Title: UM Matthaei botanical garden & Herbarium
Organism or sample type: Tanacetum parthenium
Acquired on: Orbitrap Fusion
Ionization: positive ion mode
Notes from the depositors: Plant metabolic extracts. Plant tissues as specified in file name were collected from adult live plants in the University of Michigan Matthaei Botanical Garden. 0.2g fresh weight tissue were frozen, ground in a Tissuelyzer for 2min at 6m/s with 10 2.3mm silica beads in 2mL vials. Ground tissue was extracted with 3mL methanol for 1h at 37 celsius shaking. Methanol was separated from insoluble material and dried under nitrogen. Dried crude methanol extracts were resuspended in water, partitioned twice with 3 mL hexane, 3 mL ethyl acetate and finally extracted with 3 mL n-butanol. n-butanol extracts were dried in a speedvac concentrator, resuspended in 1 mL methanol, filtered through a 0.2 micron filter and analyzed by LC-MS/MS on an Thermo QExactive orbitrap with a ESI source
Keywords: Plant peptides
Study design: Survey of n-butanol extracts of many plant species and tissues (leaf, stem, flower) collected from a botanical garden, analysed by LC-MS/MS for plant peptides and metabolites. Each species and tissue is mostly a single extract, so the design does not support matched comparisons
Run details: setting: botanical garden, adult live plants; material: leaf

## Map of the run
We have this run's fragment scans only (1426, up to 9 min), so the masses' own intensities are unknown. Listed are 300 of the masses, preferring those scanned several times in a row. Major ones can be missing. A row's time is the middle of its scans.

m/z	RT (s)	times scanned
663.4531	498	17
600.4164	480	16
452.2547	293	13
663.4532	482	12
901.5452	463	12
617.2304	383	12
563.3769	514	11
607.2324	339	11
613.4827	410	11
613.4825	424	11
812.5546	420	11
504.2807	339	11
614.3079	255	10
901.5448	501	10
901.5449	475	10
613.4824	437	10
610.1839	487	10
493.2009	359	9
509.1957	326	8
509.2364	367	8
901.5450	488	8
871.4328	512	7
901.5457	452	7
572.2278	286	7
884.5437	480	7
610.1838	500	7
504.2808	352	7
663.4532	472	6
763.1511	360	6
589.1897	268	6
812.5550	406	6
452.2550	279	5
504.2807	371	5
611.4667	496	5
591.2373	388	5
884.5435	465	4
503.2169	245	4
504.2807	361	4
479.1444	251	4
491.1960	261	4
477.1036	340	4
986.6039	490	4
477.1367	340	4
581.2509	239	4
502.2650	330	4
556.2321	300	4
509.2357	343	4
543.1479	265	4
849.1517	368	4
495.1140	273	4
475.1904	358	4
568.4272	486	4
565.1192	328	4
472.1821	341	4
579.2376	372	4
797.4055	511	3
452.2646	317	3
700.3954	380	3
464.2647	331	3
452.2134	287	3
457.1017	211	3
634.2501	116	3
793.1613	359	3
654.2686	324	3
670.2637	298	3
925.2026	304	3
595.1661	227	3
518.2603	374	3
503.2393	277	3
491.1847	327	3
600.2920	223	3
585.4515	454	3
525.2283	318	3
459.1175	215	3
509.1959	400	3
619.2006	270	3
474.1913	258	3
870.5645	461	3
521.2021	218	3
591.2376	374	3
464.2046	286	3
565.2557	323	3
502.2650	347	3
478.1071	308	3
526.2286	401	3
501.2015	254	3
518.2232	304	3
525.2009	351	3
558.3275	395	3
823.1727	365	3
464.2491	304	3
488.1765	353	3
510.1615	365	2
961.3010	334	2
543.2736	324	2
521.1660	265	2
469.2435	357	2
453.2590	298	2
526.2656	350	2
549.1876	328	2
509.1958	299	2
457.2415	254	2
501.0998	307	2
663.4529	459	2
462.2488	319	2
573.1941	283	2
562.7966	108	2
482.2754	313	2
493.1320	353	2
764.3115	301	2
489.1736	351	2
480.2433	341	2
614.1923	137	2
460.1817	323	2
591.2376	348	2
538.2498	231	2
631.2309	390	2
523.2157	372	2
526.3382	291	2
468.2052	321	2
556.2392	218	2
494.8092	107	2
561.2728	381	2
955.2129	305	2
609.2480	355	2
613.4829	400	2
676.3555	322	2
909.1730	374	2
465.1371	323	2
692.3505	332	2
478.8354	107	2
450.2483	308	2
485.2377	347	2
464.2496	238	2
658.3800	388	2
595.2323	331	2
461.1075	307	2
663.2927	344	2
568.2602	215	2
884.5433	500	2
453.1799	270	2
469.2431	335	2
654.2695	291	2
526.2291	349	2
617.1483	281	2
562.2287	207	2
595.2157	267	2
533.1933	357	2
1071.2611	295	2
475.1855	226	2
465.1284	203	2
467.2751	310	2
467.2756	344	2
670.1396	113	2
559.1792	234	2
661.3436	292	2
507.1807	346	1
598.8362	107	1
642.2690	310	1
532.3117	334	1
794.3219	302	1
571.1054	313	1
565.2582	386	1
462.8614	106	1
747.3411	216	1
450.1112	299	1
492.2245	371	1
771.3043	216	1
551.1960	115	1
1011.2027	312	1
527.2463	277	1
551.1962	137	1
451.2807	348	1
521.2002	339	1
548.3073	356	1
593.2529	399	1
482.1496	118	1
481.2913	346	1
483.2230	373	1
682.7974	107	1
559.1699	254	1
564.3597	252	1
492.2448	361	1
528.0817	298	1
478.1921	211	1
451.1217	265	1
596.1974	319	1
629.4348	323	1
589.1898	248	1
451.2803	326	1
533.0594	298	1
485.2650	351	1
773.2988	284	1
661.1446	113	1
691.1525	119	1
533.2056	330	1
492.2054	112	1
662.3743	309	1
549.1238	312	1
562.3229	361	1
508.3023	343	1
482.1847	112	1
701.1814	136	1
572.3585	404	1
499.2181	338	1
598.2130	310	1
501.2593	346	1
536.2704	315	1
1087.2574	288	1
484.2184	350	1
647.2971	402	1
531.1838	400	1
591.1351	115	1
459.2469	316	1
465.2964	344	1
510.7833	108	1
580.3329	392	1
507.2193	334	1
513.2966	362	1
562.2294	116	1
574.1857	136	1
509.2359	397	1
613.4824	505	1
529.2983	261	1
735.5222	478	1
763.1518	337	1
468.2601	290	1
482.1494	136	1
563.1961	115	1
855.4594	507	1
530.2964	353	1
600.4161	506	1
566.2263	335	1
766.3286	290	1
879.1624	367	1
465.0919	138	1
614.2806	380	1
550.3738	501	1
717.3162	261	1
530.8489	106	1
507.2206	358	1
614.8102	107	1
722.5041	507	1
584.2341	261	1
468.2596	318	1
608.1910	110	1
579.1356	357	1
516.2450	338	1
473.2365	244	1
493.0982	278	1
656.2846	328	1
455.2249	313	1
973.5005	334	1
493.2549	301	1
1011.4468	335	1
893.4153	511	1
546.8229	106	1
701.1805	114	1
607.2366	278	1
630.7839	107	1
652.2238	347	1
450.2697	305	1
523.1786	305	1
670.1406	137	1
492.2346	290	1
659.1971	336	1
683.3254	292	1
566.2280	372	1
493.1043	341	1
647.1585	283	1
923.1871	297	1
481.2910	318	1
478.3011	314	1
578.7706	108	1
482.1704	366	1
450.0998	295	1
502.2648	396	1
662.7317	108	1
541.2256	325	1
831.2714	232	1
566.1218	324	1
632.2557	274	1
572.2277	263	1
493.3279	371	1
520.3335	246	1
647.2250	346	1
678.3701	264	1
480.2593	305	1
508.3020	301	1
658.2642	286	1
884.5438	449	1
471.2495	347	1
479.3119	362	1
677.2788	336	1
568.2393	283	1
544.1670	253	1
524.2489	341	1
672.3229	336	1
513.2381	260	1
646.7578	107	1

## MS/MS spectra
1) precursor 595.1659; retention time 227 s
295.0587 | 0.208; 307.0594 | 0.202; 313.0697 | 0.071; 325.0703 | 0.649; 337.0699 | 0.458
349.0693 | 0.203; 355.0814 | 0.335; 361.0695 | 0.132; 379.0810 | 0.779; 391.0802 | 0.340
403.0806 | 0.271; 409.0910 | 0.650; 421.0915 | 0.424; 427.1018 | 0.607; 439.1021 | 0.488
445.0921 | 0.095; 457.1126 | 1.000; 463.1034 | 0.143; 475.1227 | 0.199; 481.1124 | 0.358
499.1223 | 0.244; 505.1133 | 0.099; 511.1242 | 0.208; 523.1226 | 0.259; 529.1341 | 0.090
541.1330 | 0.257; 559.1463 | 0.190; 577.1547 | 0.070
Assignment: Neutral formula C27H30O15 ([M+H]+); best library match Vicenin 2, SMILES O=c1cc(-c2ccc(O)cc2)oc2c(C3OC(CO)C(O)C(O)C3O)c(O)c(C3OC(CO)C(O)C(O)C3O)c(O)c12.
Annotated peaks:
  307.0594 C18H11O5+
  313.0697 C17H13O6+
  325.0703 C18H13O6+
  337.0699 C19H13O6+
  355.0814 C19H15O7+
  427.1018 C22H19O9+
  445.0921 C25H17O8+
  457.1126 C23H21O10+
  463.1034 C25H19O9+
  481.1124 C25H21O10+
  499.1223 C25H23O11+
  505.1133 C27H21O10+
  511.1242 C26H23O11+
  523.1226 C27H23O11+
  541.1330 C27H25O12+ (3 H2O lost)
  559.1463 C27H27O13+ (2 H2O lost)

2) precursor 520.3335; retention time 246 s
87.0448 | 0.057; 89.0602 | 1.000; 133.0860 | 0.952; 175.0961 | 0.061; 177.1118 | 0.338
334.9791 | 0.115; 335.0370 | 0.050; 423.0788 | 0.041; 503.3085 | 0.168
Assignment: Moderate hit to undecaethylene glycol, OCCOCCOCCOCCOCCOCCOCCOCCOCCOCCOCCO; C22H46O12 as [M+NH4]+. The formula is firmer than the structure.
Annotated peaks:
  87.0448 C4H7O2+
  89.0602 C4H9O2+
  133.0860 C6H13O3+
  175.0961 C8H15O4+
  177.1118 C8H17O4+
  503.3085 C22H47O12+ (NH3 lost)

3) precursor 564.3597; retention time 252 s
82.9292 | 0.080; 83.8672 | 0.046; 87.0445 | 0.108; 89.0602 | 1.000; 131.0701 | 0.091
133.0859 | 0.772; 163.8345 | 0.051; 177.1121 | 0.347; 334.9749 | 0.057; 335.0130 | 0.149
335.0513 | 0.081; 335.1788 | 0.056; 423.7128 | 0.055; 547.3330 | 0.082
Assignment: Formula C24H50O13, ion [M+NH4]+. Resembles dodecaethylene glycol (C(COCCOCCOCCOCCOCCOCCO)OCCOCCOCCOCCOCCO) but not peak for peak; possibly an isomer.
Annotated peaks:
  87.0445 C4H7O2+
  89.0602 C4H9O2+
  131.0701 C6H11O3+
  133.0859 C6H13O3+
  177.1121 C8H17O4+
  547.3330 C24H51O13+ (NH3 lost)

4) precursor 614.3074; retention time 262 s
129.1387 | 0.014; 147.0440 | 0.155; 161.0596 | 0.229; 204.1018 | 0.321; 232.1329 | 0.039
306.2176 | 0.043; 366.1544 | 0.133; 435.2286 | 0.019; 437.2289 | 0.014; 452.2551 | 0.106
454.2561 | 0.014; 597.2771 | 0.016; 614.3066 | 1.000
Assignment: C32H44N3O9+; most likely C32H43N3O9 as [M+H]+. No structure assigned. Estimated probability 0.97. Likely class: Organooxygen compounds.
Candidates for C32H43N3O9 [M+H]+, with the chance of each:
  COc1ccc(C=CC(=O)NCCCCNCCCNC(=O)C=Cc2ccc(OC3OC(CO)C(O)C(O)C3O)cc2)cc1 (in silico), p=21%
  not listed, p=79%
Annotated peaks:
  129.1387 C7H17N2+
  147.0440 C9H7O2+
  161.0596 C10H9O2+
  204.1018 C12H14NO2+
  232.1329 C14H18NO2+
  306.2176 C17H28N3O2+
  366.1544 C18H24NO7+
  435.2286 C26H31N2O4+
  437.2289 C22H33N2O7+
  452.2551 C26H34N3O4+
  454.2561 C22H36N3O7+
  614.3066 C32H44N3O9+ (precursor)

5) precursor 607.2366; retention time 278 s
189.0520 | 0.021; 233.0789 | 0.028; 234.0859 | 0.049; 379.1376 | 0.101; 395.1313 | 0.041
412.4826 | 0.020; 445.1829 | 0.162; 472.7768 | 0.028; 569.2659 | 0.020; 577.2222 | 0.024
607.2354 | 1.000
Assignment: Tentatively COc1cc(CCCO)cc(OC)c1OC(CO)Cc1cc(OC)c(OC2OC(CO)C(O)C(O)C2O)c(OC)c1 or a related isomer (C28H40O13, [M+Na]+). Estimated probability 0.50.
Annotated peaks:
  189.0520 C9H10NaO3+
  233.0789 C11H14NaO4+
  234.0859 C11H15NaO4+•
  395.1313 C17H24NaO9+
  445.1829 C22H30NaO8+
  607.2354 C28H40NaO13+ (precursor)

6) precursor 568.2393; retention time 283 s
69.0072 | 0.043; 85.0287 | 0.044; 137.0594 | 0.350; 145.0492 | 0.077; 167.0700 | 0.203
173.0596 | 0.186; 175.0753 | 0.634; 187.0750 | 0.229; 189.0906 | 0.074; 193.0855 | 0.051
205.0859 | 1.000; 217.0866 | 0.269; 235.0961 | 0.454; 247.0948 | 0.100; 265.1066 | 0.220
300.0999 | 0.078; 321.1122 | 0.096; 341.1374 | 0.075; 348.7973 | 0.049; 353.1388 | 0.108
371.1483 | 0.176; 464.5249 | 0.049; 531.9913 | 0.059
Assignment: Tentatively Isoeucommin A, COc1cc(C2OCC3C(c4cc(OC)c(O)c(OC)c4)OCC23)ccc1OC1OC(CO)C(O)C(O)C1O or a related isomer (C27H34O12, [M+NH4]+). Estimated probability 0.52.
Candidates for C27H34O12 [M+NH4]+, with the chance of each:
  Isoeucommin A, COc1cc(C2OCC3C(c4cc(OC)c(O)c(OC)c4)OCC23)ccc1OC1OC(CO)C(O)C(O)C1O, p=26%
  Eucommin A, COc1cc(C2OCC3C(c4cc(OC)c(OC5OC(CO)C(O)C(O)C5O)c(OC)c4)OCC23)ccc1O, p=11%
  not listed, p=63%
Annotated peaks:
  85.0287 C4H5O2+
  137.0594 C8H9O2+
  145.0492 C6H9O4+
  167.0700 C9H11O3+
  173.0596 C11H9O2+
  175.0753 C11H11O2+
  187.0750 C12H11O2+
  189.0906 C12H13O2+
  193.0855 C11H13O3+
  205.0859 C12H13O3+
  217.0866 C13H13O3+
  235.0961 C13H15O4+
  265.1066 C14H17O5+
  341.1374 C20H21O5+
  371.1483 C21H23O6+

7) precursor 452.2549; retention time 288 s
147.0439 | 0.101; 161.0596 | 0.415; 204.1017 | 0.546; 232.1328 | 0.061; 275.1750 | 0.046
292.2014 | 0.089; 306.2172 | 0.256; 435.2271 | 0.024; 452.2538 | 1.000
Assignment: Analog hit: Coumaroyl,Caffeoyl-spermidine | O=C(C=Cc1ccc(O)c(O)c1)NCCCCNCCCNC(=O)C=Cc1ccc(O)cc1 | [M+H]+ | delta -1.9793 | +CH2 -O. That gives C26H33N3O4 ([M+H]+). The scaffold is a hypothesis.
Annotated peaks:
  147.0439 C9H7O2+
  161.0596 C10H9O2+
  204.1017 C12H14NO2+
  232.1328 C14H18NO2+
  275.1750 C16H23N2O2+
  292.2014 C16H26N3O2+
  306.2172 C17H28N3O2+
  452.2538 C26H34N3O4+ (precursor)

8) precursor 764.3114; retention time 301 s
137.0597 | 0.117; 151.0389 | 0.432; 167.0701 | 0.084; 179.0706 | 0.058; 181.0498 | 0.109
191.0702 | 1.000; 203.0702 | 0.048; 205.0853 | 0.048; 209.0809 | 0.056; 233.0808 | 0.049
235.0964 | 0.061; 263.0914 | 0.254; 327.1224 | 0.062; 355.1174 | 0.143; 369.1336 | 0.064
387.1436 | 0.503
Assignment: Tentatively COc1cc(C2OC(c3cc(OC)c(OC(CO)C(O)c4ccc(OC5OC(CO)C(O)C(O)C5O)c(OC)c4)c(OC)c3)C3COCC23)ccc1O or a related isomer (C37H46O16, [M+NH4]+). Estimated probability 0.52.
Annotated peaks:
  137.0597 C8H9O2+
  151.0389 C8H7O3+
  167.0701 C9H11O3+
  179.0706 C10H11O3+
  181.0498 C9H9O4+
  191.0702 C11H11O3+
  203.0702 C12H11O3+
  205.0853 C12H13O3+
  209.0809 C11H13O4+
  233.0808 C13H13O4+
  235.0964 C13H15O4+
  263.0914 C14H15O5+
  327.1224 C19H19O5+
  355.1174 C20H19O6+
  369.1336 C21H21O6+
  387.1436 C21H23O7+

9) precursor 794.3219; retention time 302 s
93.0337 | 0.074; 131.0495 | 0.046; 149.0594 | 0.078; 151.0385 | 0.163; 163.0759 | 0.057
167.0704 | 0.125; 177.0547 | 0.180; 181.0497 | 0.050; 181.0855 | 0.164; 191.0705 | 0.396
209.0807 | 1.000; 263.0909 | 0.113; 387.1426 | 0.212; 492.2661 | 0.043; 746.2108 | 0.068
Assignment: Tentatively COc1cc(C(O)C(CO)Oc2c(OC)cc(C3OC(c4cc(OC)c(O)c(OC)c4)C4COCC34)cc2OC)ccc1OC1OC(CO)C(O)C(O)C1O or a related isomer (C38H48O17, [M+NH4]+). Estimated probability 0.52.
Annotated peaks:
  93.0337 C6H5O+
  131.0495 C9H7O+
  149.0594 C9H9O2+
  151.0385 C8H7O3+
  163.0759 C10H11O2+
  167.0704 C9H11O3+
  177.0547 C10H9O3+
  181.0497 C9H9O4+
  181.0855 C10H13O3+
  191.0705 C11H11O3+
  209.0807 C11H13O4+
  263.0909 C14H15O5+
  387.1426 C21H23O7+
  492.2661 C19H42NO13+

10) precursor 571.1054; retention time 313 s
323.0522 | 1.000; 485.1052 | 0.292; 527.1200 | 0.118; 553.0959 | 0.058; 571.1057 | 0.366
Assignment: Tentatively COc1c(OC2OC(COC(=O)CC(=O)O)C(O)C(O)C2O)cc2oc(-c3ccc(O)cc3)cc(=O)c2c1O or a related isomer (C25H24O14, [M+Na]+). Estimated probability 0.50.
Annotated peaks:
  323.0522 C16H12NaO6+
  485.1052 C22H22NaO11+ (C3H2O3 lost)
  553.0959 C25H22NaO13+ (H2O lost)
  571.1057 C25H24NaO14+ (precursor)

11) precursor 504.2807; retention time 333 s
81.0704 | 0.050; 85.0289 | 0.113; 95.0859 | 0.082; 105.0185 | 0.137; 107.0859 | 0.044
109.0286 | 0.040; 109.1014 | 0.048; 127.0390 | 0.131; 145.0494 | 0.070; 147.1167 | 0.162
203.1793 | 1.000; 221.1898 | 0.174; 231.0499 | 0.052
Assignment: C24H42NO10+; most likely C24H38O10 as [M+NH4]+. No structure assigned. Estimated probability 0.99.
Annotated peaks:
  81.0704 C6H9+
  85.0289 C4H5O2+
  95.0859 C7H11+
  105.0185 C3H5O4+
  107.0859 C8H11+
  109.0286 C6H5O2+
  109.1014 C8H13+
  127.0390 C6H7O3+
  145.0494 C6H9O4+
  147.1167 C11H15+
  203.1793 C15H23+
  221.1898 C15H25O+
  231.0499 C9H11O7+

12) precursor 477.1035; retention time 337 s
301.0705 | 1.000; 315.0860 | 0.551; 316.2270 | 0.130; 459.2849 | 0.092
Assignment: Tentatively 6-O-Methylscutellarin, COc1c(OC2OC(C(=O)O)C(O)C(O)C2O)cc2oc(-c3ccc(O)cc3)cc(=O)c2c1O or a related isomer (C22H20O12, [M+H]+). Estimated probability 0.57.
Candidates for C22H20O12 [M+H]+, with the chance of each:
  6-O-Methylscutellarin, COc1c(OC2OC(C(=O)O)C(O)C(O)C2O)cc2oc(-c3ccc(O)cc3)cc(=O)c2c1O, p=14%
  COc1ccc(-c2cc(=O)c3c(O)cc(O)cc3o2)cc1OC1OC(C(=O)O)C(O)C(O)C1O, p=7%
  Diosmetin 7-glucuronide, COc1ccc(-c2cc(=O)c3c(O)cc(OC4OC(C(=O)O)C(O)C(O)C4O)cc3o2)cc1O, p=6%
  COc1ccc(-c2cc(=O)c3c(O)c(O)c(OC4OC(C(=O)O)C(O)C(O)C4O)cc3o2)cc1, p=6%
  Chrysoeriol glucuronide, COc1cc(-c2cc(=O)c3c(O)cc(OC4OC(C(=O)O)C(O)C(O)C4O)cc3o2)ccc1O, p=3%
  not listed, p=64%
Annotated peaks:
  301.0705 C16H13O6+
  315.0860 C17H15O6+

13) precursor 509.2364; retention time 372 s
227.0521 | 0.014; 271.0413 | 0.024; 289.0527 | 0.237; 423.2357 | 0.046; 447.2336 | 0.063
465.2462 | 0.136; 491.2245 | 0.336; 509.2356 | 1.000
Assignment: C24H38NaO10+; most likely C24H38O10 as [M+Na]+. No structure assigned. Estimated probability 0.99.
Annotated peaks:
  227.0521 C8H12NaO6+
  271.0413 C9H12NaO8+
  289.0527 C9H14NaO9+
  423.2357 C21H36NaO7+ (C3H2O3 lost)
  447.2336 C23H36NaO7+ (CH2O3 lost)
  465.2462 C23H38NaO8+ (CO2 lost)
  491.2245 C24H36NaO9+ (H2O lost)
  509.2356 C24H38NaO10+ (precursor)

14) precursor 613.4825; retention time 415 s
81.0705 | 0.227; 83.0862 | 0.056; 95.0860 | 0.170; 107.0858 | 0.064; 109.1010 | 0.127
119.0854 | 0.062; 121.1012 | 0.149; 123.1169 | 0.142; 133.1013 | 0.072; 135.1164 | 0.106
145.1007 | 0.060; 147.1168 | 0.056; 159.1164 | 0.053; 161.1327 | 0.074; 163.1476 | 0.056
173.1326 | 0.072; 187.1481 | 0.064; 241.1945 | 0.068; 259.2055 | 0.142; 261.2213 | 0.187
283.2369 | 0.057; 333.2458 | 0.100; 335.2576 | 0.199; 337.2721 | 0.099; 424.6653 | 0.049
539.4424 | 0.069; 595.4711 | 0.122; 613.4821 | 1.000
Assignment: C39H65O5+; most likely C39H64O5 as [M+H]+. No structure assigned. Estimated probability 0.94.
Annotated peaks:
  81.0705 C6H9+
  83.0862 C6H11+
  95.0860 C7H11+
  107.0858 C8H11+
  109.1010 C8H13+
  119.0854 C9H11+
  121.1012 C9H13+
  123.1169 C9H15+
  133.1013 C10H13+
  135.1164 C10H15+
  145.1007 C11H13+
  147.1168 C11H15+
  159.1164 C12H15+
  161.1327 C12H17+
  163.1476 C12H19+
  173.1326 C13H17+
  187.1481 C14H19+
  241.1945 C18H25+
  259.2055 C18H27O+
  261.2213 C18H29O+
  335.2576 C21H35O3+
  595.4711 C39H63O4+ (H2O lost)
  613.4821 C39H65O5+ (precursor)

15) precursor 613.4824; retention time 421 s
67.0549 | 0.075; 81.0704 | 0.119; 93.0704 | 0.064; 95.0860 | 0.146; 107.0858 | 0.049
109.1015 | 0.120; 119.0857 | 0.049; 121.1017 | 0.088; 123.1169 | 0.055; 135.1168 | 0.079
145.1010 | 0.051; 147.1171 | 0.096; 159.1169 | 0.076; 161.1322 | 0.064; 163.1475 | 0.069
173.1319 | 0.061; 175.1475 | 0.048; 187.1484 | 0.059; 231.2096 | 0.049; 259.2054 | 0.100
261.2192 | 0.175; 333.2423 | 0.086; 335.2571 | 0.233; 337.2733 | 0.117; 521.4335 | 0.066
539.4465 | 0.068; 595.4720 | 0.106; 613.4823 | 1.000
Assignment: C39H65O5+; most likely C39H64O5 as [M+H]+. No structure assigned. Estimated probability 0.95.
Annotated peaks:
  67.0549 C5H7+
  81.0704 C6H9+
  93.0704 C7H9+
  95.0860 C7H11+
  107.0858 C8H11+
  109.1015 C8H13+
  119.0857 C9H11+
  121.1017 C9H13+
  123.1169 C9H15+
  135.1168 C10H15+
  145.1010 C11H13+
  147.1171 C11H15+
  159.1169 C12H15+
  161.1322 C12H17+
  163.1475 C12H19+
  173.1319 C13H17+
  175.1475 C13H19+
  187.1484 C14H19+
  259.2054 C18H27O+
  333.2423 C21H33O3+
  335.2571 C21H35O3+
  337.2733 C21H37O3+
  521.4335 C36H57O2+ (C3H8O3 lost)
  539.4465 C36H59O3+ (C3H6O2 lost)
  595.4720 C39H63O4+ (H2O lost)
  613.4823 C39H65O5+ (precursor)

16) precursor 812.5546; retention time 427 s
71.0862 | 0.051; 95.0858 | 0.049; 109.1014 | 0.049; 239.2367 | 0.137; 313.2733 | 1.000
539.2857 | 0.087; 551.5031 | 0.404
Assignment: The fragments point to sulfoquinovosyldiacylglycerol: SQDG 16:0_16:0, C41H78O12S, [M+NH4]+. The spectrum gives chain length, not branching or attachment site.
Annotated peaks:
  71.0862 C5H11+
  95.0858 C7H11+
  109.1014 C8H13+
  239.2367 C16H31O+
  313.2733 C19H37O3+
  551.5031 C35H67O4+

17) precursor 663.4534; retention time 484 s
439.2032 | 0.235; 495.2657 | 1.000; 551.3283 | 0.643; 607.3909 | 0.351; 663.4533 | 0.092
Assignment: Tris(2,4-di-tert-butylphenyl)phosphate, C42H63O4P, [M+H]+, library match (level 2). SMILES CC(C)(C)c1ccc(OP(=O)(Oc2ccc(C(C)(C)C)cc2C(C)(C)C)Oc2ccc(C(C)(C)C)cc2C(C)(C)C)c(C(C)(C)C)c1.
Annotated peaks:
  439.2032 C26H32O4P+
  495.2657 C30H40O4P+
  551.3283 C34H48O4P+
  607.3909 C38H56O4P+ (C4H8 lost)
  663.4533 C42H64O4P+ (precursor)

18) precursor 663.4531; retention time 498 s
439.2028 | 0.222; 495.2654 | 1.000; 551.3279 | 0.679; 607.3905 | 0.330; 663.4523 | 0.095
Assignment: C42H63O4P, seen as [M+H]+. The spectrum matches Tris(2,4-di-tert-butylphenyl)phosphate, CC(C)(C)c1ccc(OP(=O)(Oc2ccc(C(C)(C)C)cc2C(C)(C)C)Oc2ccc(C(C)(C)C)cc2C(C)(C)C)c(C(C)(C)C)c1 (MSI level 2).
Annotated peaks:
  439.2028 C26H32O4P+
  495.2654 C30H40O4P+
  551.3279 C34H48O4P+
  607.3905 C38H56O4P+ (C4H8 lost)
  663.4523 C42H64O4P+ (precursor)

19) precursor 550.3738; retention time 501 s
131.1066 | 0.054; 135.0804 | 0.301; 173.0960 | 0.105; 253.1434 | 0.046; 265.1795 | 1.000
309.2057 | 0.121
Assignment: [M+NH4]+ of C31H48O7; best candidate, uncertain: CCCCOCCOCC(O)COc1ccc(C(C)(C)c2ccc(OCC(O)COCCCC)cc2)cc1. Estimated probability 0.65.
Candidates for C31H48O7 [M+NH4]+, with the chance of each:
  CCCCOCCOCC(O)COc1ccc(C(C)(C)c2ccc(OCC(O)COCCCC)cc2)cc1, p=65%
  CC(C)COCCOCC(O)COc1ccc(C(C)(C)c2ccc(OCC(O)COCC(C)C)cc2)cc1 (in silico), p=3%
  not listed, p=32%
Annotated peaks:
  131.1066 C7H15O2+
  135.0804 C9H11O+
  173.0960 C12H13O+
  253.1434 C14H21O4+
  265.1795 C16H25O3+
  309.2057 C18H29O4+

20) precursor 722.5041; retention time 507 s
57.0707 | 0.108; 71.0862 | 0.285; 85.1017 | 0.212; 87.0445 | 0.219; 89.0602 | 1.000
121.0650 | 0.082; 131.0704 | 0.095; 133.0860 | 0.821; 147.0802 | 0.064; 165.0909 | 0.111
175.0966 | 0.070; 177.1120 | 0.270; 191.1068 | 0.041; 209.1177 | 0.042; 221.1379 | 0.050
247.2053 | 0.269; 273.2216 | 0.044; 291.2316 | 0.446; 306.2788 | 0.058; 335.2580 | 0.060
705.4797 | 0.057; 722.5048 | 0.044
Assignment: Tentatively CCCCCCCCCc1ccc(OCCOCCOCCOCCOCCOCCOCCOCCOCCOCCOCCO)cc1 or a related isomer (C37H68O12, [M+NH4]+). Estimated probability 0.52.
Candidates for C37H68O12 [M+NH4]+, with the chance of each:
  CCCCCCCCCc1ccc(OCCOCCOCCOCCOCCOCCOCCOCCOCCOCCOCCO)cc1, p=37%
  CCCCCCC(C)(C)c1ccc(OCCOCCOCCOCCOCCOCCOCCOCCOCCOCCOCCO)cc1, p=11%
  CCC(C)CCC(CC)c1ccc(OCCOCCOCCOCCOCCOCCOCCOCCOCCOCCOCCO)cc1, p=6%
  not listed, p=46%
Annotated peaks:
  57.0707 C4H9+
  71.0862 C5H11+
  85.1017 C6H13+
  87.0445 C4H7O2+
  89.0602 C4H9O2+
  121.0650 C8H9O+
  131.0704 C6H11O3+
  133.0860 C6H13O3+
  147.0802 C10H11O+
  165.0909 C10H13O2+
  175.0966 C8H15O4+
  177.1120 C8H17O4+
  191.1068 C12H15O2+
  209.1177 C12H17O3+
  221.1379 C10H21O5+
  247.2053 C17H27O+
  273.2216 C19H29O+
  291.2316 C19H31O2+
  306.2788 C20H36NO+
  335.2580 C21H35O3+
  705.4797 C37H69O12+ (NH3 lost)
  722.5048 C37H72NO12+ (precursor)

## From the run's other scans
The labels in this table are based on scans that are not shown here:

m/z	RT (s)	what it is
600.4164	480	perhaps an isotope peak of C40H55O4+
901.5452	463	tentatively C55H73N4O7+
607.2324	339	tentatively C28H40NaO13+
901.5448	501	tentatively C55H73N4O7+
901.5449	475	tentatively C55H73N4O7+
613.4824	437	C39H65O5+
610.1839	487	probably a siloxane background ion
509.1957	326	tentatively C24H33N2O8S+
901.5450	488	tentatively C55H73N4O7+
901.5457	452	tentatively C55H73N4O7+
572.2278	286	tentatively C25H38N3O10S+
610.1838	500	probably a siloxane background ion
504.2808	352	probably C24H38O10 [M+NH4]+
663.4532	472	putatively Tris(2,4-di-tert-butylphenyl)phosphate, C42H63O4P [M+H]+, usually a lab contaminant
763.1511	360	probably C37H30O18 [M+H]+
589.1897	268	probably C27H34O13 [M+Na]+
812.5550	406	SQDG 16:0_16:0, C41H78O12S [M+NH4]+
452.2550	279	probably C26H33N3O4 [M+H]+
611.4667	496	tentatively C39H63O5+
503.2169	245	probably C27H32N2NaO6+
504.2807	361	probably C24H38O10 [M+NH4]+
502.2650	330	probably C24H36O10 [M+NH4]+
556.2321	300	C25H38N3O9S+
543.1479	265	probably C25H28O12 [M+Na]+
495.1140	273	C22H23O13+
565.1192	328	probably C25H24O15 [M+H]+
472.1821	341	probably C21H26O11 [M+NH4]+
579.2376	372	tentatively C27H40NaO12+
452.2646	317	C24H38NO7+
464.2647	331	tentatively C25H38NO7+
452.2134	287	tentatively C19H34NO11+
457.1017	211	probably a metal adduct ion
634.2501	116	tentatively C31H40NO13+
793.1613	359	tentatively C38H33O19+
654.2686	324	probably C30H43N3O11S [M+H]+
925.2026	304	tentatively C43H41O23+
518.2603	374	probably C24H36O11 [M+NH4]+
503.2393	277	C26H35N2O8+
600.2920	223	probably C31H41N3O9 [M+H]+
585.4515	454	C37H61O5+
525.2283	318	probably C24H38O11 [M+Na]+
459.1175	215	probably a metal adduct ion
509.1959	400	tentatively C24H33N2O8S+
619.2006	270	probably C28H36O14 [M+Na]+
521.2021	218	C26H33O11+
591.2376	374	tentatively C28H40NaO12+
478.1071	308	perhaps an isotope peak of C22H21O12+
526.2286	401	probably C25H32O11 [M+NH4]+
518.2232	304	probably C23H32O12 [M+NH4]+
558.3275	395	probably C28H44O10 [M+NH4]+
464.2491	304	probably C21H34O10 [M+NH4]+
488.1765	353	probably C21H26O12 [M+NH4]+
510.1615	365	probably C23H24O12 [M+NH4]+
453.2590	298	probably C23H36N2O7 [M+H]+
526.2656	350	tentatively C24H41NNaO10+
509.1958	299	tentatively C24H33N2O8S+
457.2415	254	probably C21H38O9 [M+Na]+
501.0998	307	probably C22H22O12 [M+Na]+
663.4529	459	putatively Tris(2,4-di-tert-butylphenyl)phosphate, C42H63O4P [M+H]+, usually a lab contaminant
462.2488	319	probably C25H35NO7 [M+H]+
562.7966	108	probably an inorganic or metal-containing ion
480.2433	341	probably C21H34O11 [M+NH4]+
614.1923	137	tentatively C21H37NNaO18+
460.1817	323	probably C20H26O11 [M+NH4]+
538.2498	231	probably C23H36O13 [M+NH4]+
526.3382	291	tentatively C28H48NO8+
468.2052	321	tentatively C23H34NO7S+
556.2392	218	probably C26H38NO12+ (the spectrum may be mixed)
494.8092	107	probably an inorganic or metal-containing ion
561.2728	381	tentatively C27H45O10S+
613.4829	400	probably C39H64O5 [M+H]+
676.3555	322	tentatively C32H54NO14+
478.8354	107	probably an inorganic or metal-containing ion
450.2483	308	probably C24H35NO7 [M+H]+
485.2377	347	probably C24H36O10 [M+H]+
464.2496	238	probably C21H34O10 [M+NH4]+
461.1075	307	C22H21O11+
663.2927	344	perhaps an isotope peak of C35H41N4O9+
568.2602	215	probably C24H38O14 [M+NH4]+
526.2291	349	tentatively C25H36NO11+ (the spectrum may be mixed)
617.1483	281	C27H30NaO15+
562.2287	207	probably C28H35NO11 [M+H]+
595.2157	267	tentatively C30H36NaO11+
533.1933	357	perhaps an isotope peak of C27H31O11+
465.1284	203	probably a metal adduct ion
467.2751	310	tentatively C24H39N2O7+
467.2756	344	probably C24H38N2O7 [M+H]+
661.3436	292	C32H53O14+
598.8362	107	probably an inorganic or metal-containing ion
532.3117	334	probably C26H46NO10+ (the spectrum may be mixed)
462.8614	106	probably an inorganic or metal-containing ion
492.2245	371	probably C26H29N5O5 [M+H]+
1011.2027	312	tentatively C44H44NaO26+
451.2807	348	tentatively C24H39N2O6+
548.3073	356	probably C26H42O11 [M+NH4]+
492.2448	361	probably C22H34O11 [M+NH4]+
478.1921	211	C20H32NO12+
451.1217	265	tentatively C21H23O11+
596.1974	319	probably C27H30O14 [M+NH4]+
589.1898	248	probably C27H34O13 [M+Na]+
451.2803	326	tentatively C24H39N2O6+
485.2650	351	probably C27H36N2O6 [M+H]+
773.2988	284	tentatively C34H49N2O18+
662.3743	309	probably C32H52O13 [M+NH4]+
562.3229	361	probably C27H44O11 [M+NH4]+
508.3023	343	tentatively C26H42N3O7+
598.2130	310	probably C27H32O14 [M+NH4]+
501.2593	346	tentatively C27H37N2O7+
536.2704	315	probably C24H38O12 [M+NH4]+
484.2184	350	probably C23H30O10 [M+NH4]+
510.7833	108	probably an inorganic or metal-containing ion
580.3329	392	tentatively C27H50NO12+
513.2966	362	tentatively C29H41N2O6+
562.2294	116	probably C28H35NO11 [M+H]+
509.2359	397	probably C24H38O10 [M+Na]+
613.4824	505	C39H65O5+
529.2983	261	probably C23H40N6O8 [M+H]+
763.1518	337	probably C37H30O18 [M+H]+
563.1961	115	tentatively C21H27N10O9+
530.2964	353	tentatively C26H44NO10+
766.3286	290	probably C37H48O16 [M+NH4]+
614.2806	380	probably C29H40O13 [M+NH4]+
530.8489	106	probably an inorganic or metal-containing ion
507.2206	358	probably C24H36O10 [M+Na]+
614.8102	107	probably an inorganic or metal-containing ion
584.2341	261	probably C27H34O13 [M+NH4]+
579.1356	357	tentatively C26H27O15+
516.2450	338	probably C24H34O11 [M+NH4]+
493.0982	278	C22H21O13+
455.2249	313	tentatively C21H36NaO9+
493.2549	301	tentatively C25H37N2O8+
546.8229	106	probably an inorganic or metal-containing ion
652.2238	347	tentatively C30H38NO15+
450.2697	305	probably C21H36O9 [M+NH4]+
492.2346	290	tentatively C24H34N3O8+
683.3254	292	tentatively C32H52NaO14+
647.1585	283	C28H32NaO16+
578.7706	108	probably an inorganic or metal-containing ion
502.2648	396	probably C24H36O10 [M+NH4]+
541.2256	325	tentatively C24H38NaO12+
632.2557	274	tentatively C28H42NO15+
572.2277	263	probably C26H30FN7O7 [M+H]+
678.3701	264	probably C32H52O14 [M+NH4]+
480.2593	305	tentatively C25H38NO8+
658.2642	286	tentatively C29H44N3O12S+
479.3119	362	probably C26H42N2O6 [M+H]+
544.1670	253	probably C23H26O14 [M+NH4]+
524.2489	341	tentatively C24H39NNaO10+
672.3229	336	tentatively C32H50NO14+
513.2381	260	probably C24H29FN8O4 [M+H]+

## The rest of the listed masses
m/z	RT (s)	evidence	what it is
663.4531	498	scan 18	putatively Tris(2,4-di-tert-butylphenyl)phosphate, C42H63O4P [M+H]+, usually a lab contaminant
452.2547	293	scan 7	probably C26H33N3O4 [M+H]+
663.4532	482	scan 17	putatively Tris(2,4-di-tert-butylphenyl)phosphate, C42H63O4P [M+H]+, usually a lab contaminant
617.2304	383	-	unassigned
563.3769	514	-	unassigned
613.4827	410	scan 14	probably C39H64O5 [M+H]+
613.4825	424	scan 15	probably C39H64O5 [M+H]+
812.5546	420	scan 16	SQDG 16:0_16:0, C41H78O12S [M+NH4]+
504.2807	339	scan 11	probably C24H38O10 [M+NH4]+
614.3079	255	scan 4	probably C32H43N3O9 [M+H]+
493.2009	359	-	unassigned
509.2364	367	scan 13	probably C24H38O10 [M+Na]+
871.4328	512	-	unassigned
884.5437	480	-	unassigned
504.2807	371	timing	probably [M+NH4]+ of the molecule that gives 509.2364 (C24H38O10)
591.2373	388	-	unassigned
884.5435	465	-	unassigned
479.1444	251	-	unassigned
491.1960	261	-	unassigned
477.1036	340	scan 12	tentatively 6-O-Methylscutellarin or an isomer, C22H20O12 [M+H]+
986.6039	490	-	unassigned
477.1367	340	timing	probably [M+Na]+ of the molecule that gives 472.1821 (C21H26O11)
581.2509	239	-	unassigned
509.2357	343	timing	probably [M+Na]+ of the molecule that gives 504.2807 (C24H38O10)
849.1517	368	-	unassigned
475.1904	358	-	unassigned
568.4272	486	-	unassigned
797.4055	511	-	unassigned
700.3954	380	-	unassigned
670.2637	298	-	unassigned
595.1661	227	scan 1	putatively Vicenin 2, C27H30O15 [M+H]+
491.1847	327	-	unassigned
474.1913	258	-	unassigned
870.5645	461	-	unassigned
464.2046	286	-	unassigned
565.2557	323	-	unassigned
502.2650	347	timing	probably [M+NH4]+ of the molecule that gives 485.2377 (C24H36O10)
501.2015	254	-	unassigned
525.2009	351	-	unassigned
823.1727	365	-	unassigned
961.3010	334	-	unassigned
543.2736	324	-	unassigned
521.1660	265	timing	probably [M+H]+ of the molecule that gives 543.1479 (C25H28O12)
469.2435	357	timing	probably [M+H-H2O]+ of the molecule that gives 504.2807 (C24H38O10)
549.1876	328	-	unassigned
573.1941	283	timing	probably [M+Na]+ of the molecule that gives 568.2393 (tentatively Isoeucommin A or an isomer)
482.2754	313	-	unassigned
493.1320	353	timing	probably [M+Na]+ of the molecule that gives 488.1765 (C21H26O12)
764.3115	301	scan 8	tentatively COc1cc(C2OC(c3cc(OC)c(OC(CO)C(O)c4ccc(OC5OC(CO)C(O)C(O)C5O)c(OC)c4)c(OC)c3)C3COCC23)ccc1O or an isomer, C37H46O16 [M+NH4]+
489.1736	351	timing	probably [M+Na]+ of the molecule that gives 484.2184 (C23H30O10)
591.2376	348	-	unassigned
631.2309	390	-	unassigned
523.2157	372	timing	probably [M+Na]+ of the molecule that gives 518.2603 (C24H36O11)
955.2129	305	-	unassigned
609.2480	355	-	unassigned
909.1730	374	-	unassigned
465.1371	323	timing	probably [M+Na]+ of the molecule that gives 460.1817 (C20H26O11)
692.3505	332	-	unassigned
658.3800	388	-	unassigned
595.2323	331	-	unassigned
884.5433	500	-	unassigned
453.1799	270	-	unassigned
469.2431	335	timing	probably [M+H-H2O]+ of the molecule that gives 504.2807 (C24H38O10)
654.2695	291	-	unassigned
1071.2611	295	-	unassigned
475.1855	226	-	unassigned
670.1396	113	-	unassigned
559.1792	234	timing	probably [M+K]+ of the molecule that gives 538.2498 (C23H36O13)
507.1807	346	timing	probably [M+2Na-H]+ of the molecule that gives 480.2433 (C21H34O11)
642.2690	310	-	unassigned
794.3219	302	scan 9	tentatively COc1cc(C(O)C(CO)Oc2c(OC)cc(C3OC(c4cc(OC)c(O)c(OC)c4)C4COCC34)cc2OC)ccc1OC1OC(CO)C(O)C(O)C1O or an isomer, C38H48O17 [M+NH4]+
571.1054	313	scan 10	tentatively COc1c(OC2OC(COC(=O)CC(=O)O)C(O)C(O)C2O)cc2oc(-c3ccc(O)cc3)cc(=O)c2c1O or an isomer, C25H24O14 [M+Na]+
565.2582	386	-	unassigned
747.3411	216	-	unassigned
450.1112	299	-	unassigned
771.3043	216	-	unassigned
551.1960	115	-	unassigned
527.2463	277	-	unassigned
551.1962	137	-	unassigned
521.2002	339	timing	probably [M+Na]+ of the molecule that gives 516.2450 (C24H34O11)
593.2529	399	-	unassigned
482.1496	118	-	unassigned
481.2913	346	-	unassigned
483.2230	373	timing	probably [M+H-H2O]+ of the molecule that gives 518.2603 (C24H36O11)
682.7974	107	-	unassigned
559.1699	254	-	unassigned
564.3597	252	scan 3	tentatively dodecaethylene glycol or an isomer, C24H50O13 [M+NH4]+, usually a lab contaminant
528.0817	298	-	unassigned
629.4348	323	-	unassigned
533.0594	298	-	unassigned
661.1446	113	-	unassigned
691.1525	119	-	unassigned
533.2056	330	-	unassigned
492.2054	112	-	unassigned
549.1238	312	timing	probably [M+H]+ of the molecule that gives 571.1054 (C25H24O14)
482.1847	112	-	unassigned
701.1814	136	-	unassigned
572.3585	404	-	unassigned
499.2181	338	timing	probably [M+H]+ of the molecule that gives 516.2450 (C24H34O11)
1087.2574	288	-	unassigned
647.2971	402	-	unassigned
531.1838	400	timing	probably [M+Na]+ of the molecule that gives 526.2286 (C25H32O11)
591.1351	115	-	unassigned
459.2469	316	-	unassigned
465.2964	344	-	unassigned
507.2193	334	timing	probably [M+Na]+ of the molecule that gives 502.2650 (C24H36O10)
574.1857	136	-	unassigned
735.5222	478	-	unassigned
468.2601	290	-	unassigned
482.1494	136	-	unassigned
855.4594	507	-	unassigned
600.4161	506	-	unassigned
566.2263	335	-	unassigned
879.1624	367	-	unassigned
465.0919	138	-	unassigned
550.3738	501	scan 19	tentatively CCCCOCCOCC(O)COc1ccc(C(C)(C)c2ccc(OCC(O)COCCCC)cc2)cc1, C31H48O7 [M+NH4]+, usually a lab contaminant
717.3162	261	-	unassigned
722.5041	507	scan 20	tentatively CCCCCCCCCc1ccc(OCCOCCOCCOCCOCCOCCOCCOCCOCCOCCOCCO)cc1 or an isomer, C37H68O12 [M+NH4]+, usually a lab contaminant
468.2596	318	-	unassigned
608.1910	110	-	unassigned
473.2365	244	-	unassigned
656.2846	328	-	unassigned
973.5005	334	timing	probably [2M+H]+ of the molecule that gives 504.2807 (C24H38O10)
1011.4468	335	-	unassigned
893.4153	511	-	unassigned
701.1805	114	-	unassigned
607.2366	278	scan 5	tentatively COc1cc(CCCO)cc(OC)c1OC(CO)Cc1cc(OC)c(OC2OC(CO)C(O)C(O)C2O)c(OC)c1 or an isomer, C28H40O13 [M+Na]+
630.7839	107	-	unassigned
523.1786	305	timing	probably [M+Na]+ of the molecule that gives 518.2232 (C23H32O12)
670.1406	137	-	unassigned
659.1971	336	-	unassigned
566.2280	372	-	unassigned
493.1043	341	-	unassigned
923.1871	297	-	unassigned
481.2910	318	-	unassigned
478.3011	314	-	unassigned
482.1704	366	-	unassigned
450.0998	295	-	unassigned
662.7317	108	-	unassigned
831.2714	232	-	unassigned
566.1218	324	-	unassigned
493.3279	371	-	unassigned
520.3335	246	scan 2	tentatively undecaethylene glycol or an isomer, C22H46O12 [M+NH4]+, usually a lab contaminant
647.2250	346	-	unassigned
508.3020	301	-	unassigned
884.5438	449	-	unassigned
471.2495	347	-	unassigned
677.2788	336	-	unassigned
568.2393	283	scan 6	tentatively Isoeucommin A or an isomer, C27H34O12 [M+NH4]+
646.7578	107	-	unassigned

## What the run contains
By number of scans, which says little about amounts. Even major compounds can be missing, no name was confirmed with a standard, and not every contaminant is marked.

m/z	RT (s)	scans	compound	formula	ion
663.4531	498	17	putatively Tris(2,4-di-tert-butylphenyl)phosphate, usually a lab contaminant	C42H63O4P	[M+H]+
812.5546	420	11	SQDG 16:0_16:0	C41H78O12S	[M+NH4]+
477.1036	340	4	tentatively 6-O-Methylscutellarin or an isomer	C22H20O12	[M+H]+
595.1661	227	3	putatively Vicenin 2	C27H30O15	[M+H]+
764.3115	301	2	tentatively COc1cc(C2OC(c3cc(OC)c(OC(CO)C(O)c4ccc(OC5OC(CO)C(O)C(O)C5O)c(OC)c4)c(OC)c3)C3COCC23)ccc1O or an isomer	C37H46O16	[M+NH4]+
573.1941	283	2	tentatively Isoeucommin A or an isomer	C27H34O12	probably [M+Na]+
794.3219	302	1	tentatively COc1cc(C(O)C(CO)Oc2c(OC)cc(C3OC(c4cc(OC)c(O)c(OC)c4)C4COCC34)cc2OC)ccc1OC1OC(CO)C(O)C(O)C1O or an isomer	C38H48O17	[M+NH4]+
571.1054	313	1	tentatively COc1c(OC2OC(COC(=O)CC(=O)O)C(O)C(O)C2O)cc2oc(-c3ccc(O)cc3)cc(=O)c2c1O or an isomer	C25H24O14	[M+Na]+
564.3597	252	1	tentatively dodecaethylene glycol or an isomer, usually a lab contaminant	C24H50O13	[M+NH4]+
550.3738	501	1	tentatively CCCCOCCOCC(O)COc1ccc(C(C)(C)c2ccc(OCC(O)COCCCC)cc2)cc1, usually a lab contaminant	C31H48O7	[M+NH4]+
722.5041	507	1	tentatively CCCCCCCCCc1ccc(OCCOCCOCCOCCOCCOCCOCCOCCOCCOCCOCCO)cc1 or an isomer, usually a lab contaminant	C37H68O12	[M+NH4]+
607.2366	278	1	tentatively COc1cc(CCCO)cc(OC)c1OC(CO)Cc1cc(OC)c(OC2OC(CO)C(O)C(O)C2O)c(OC)c1 or an isomer	C28H40O13	[M+Na]+
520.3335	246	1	tentatively undecaethylene glycol or an isomer, usually a lab contaminant	C22H46O12	[M+NH4]+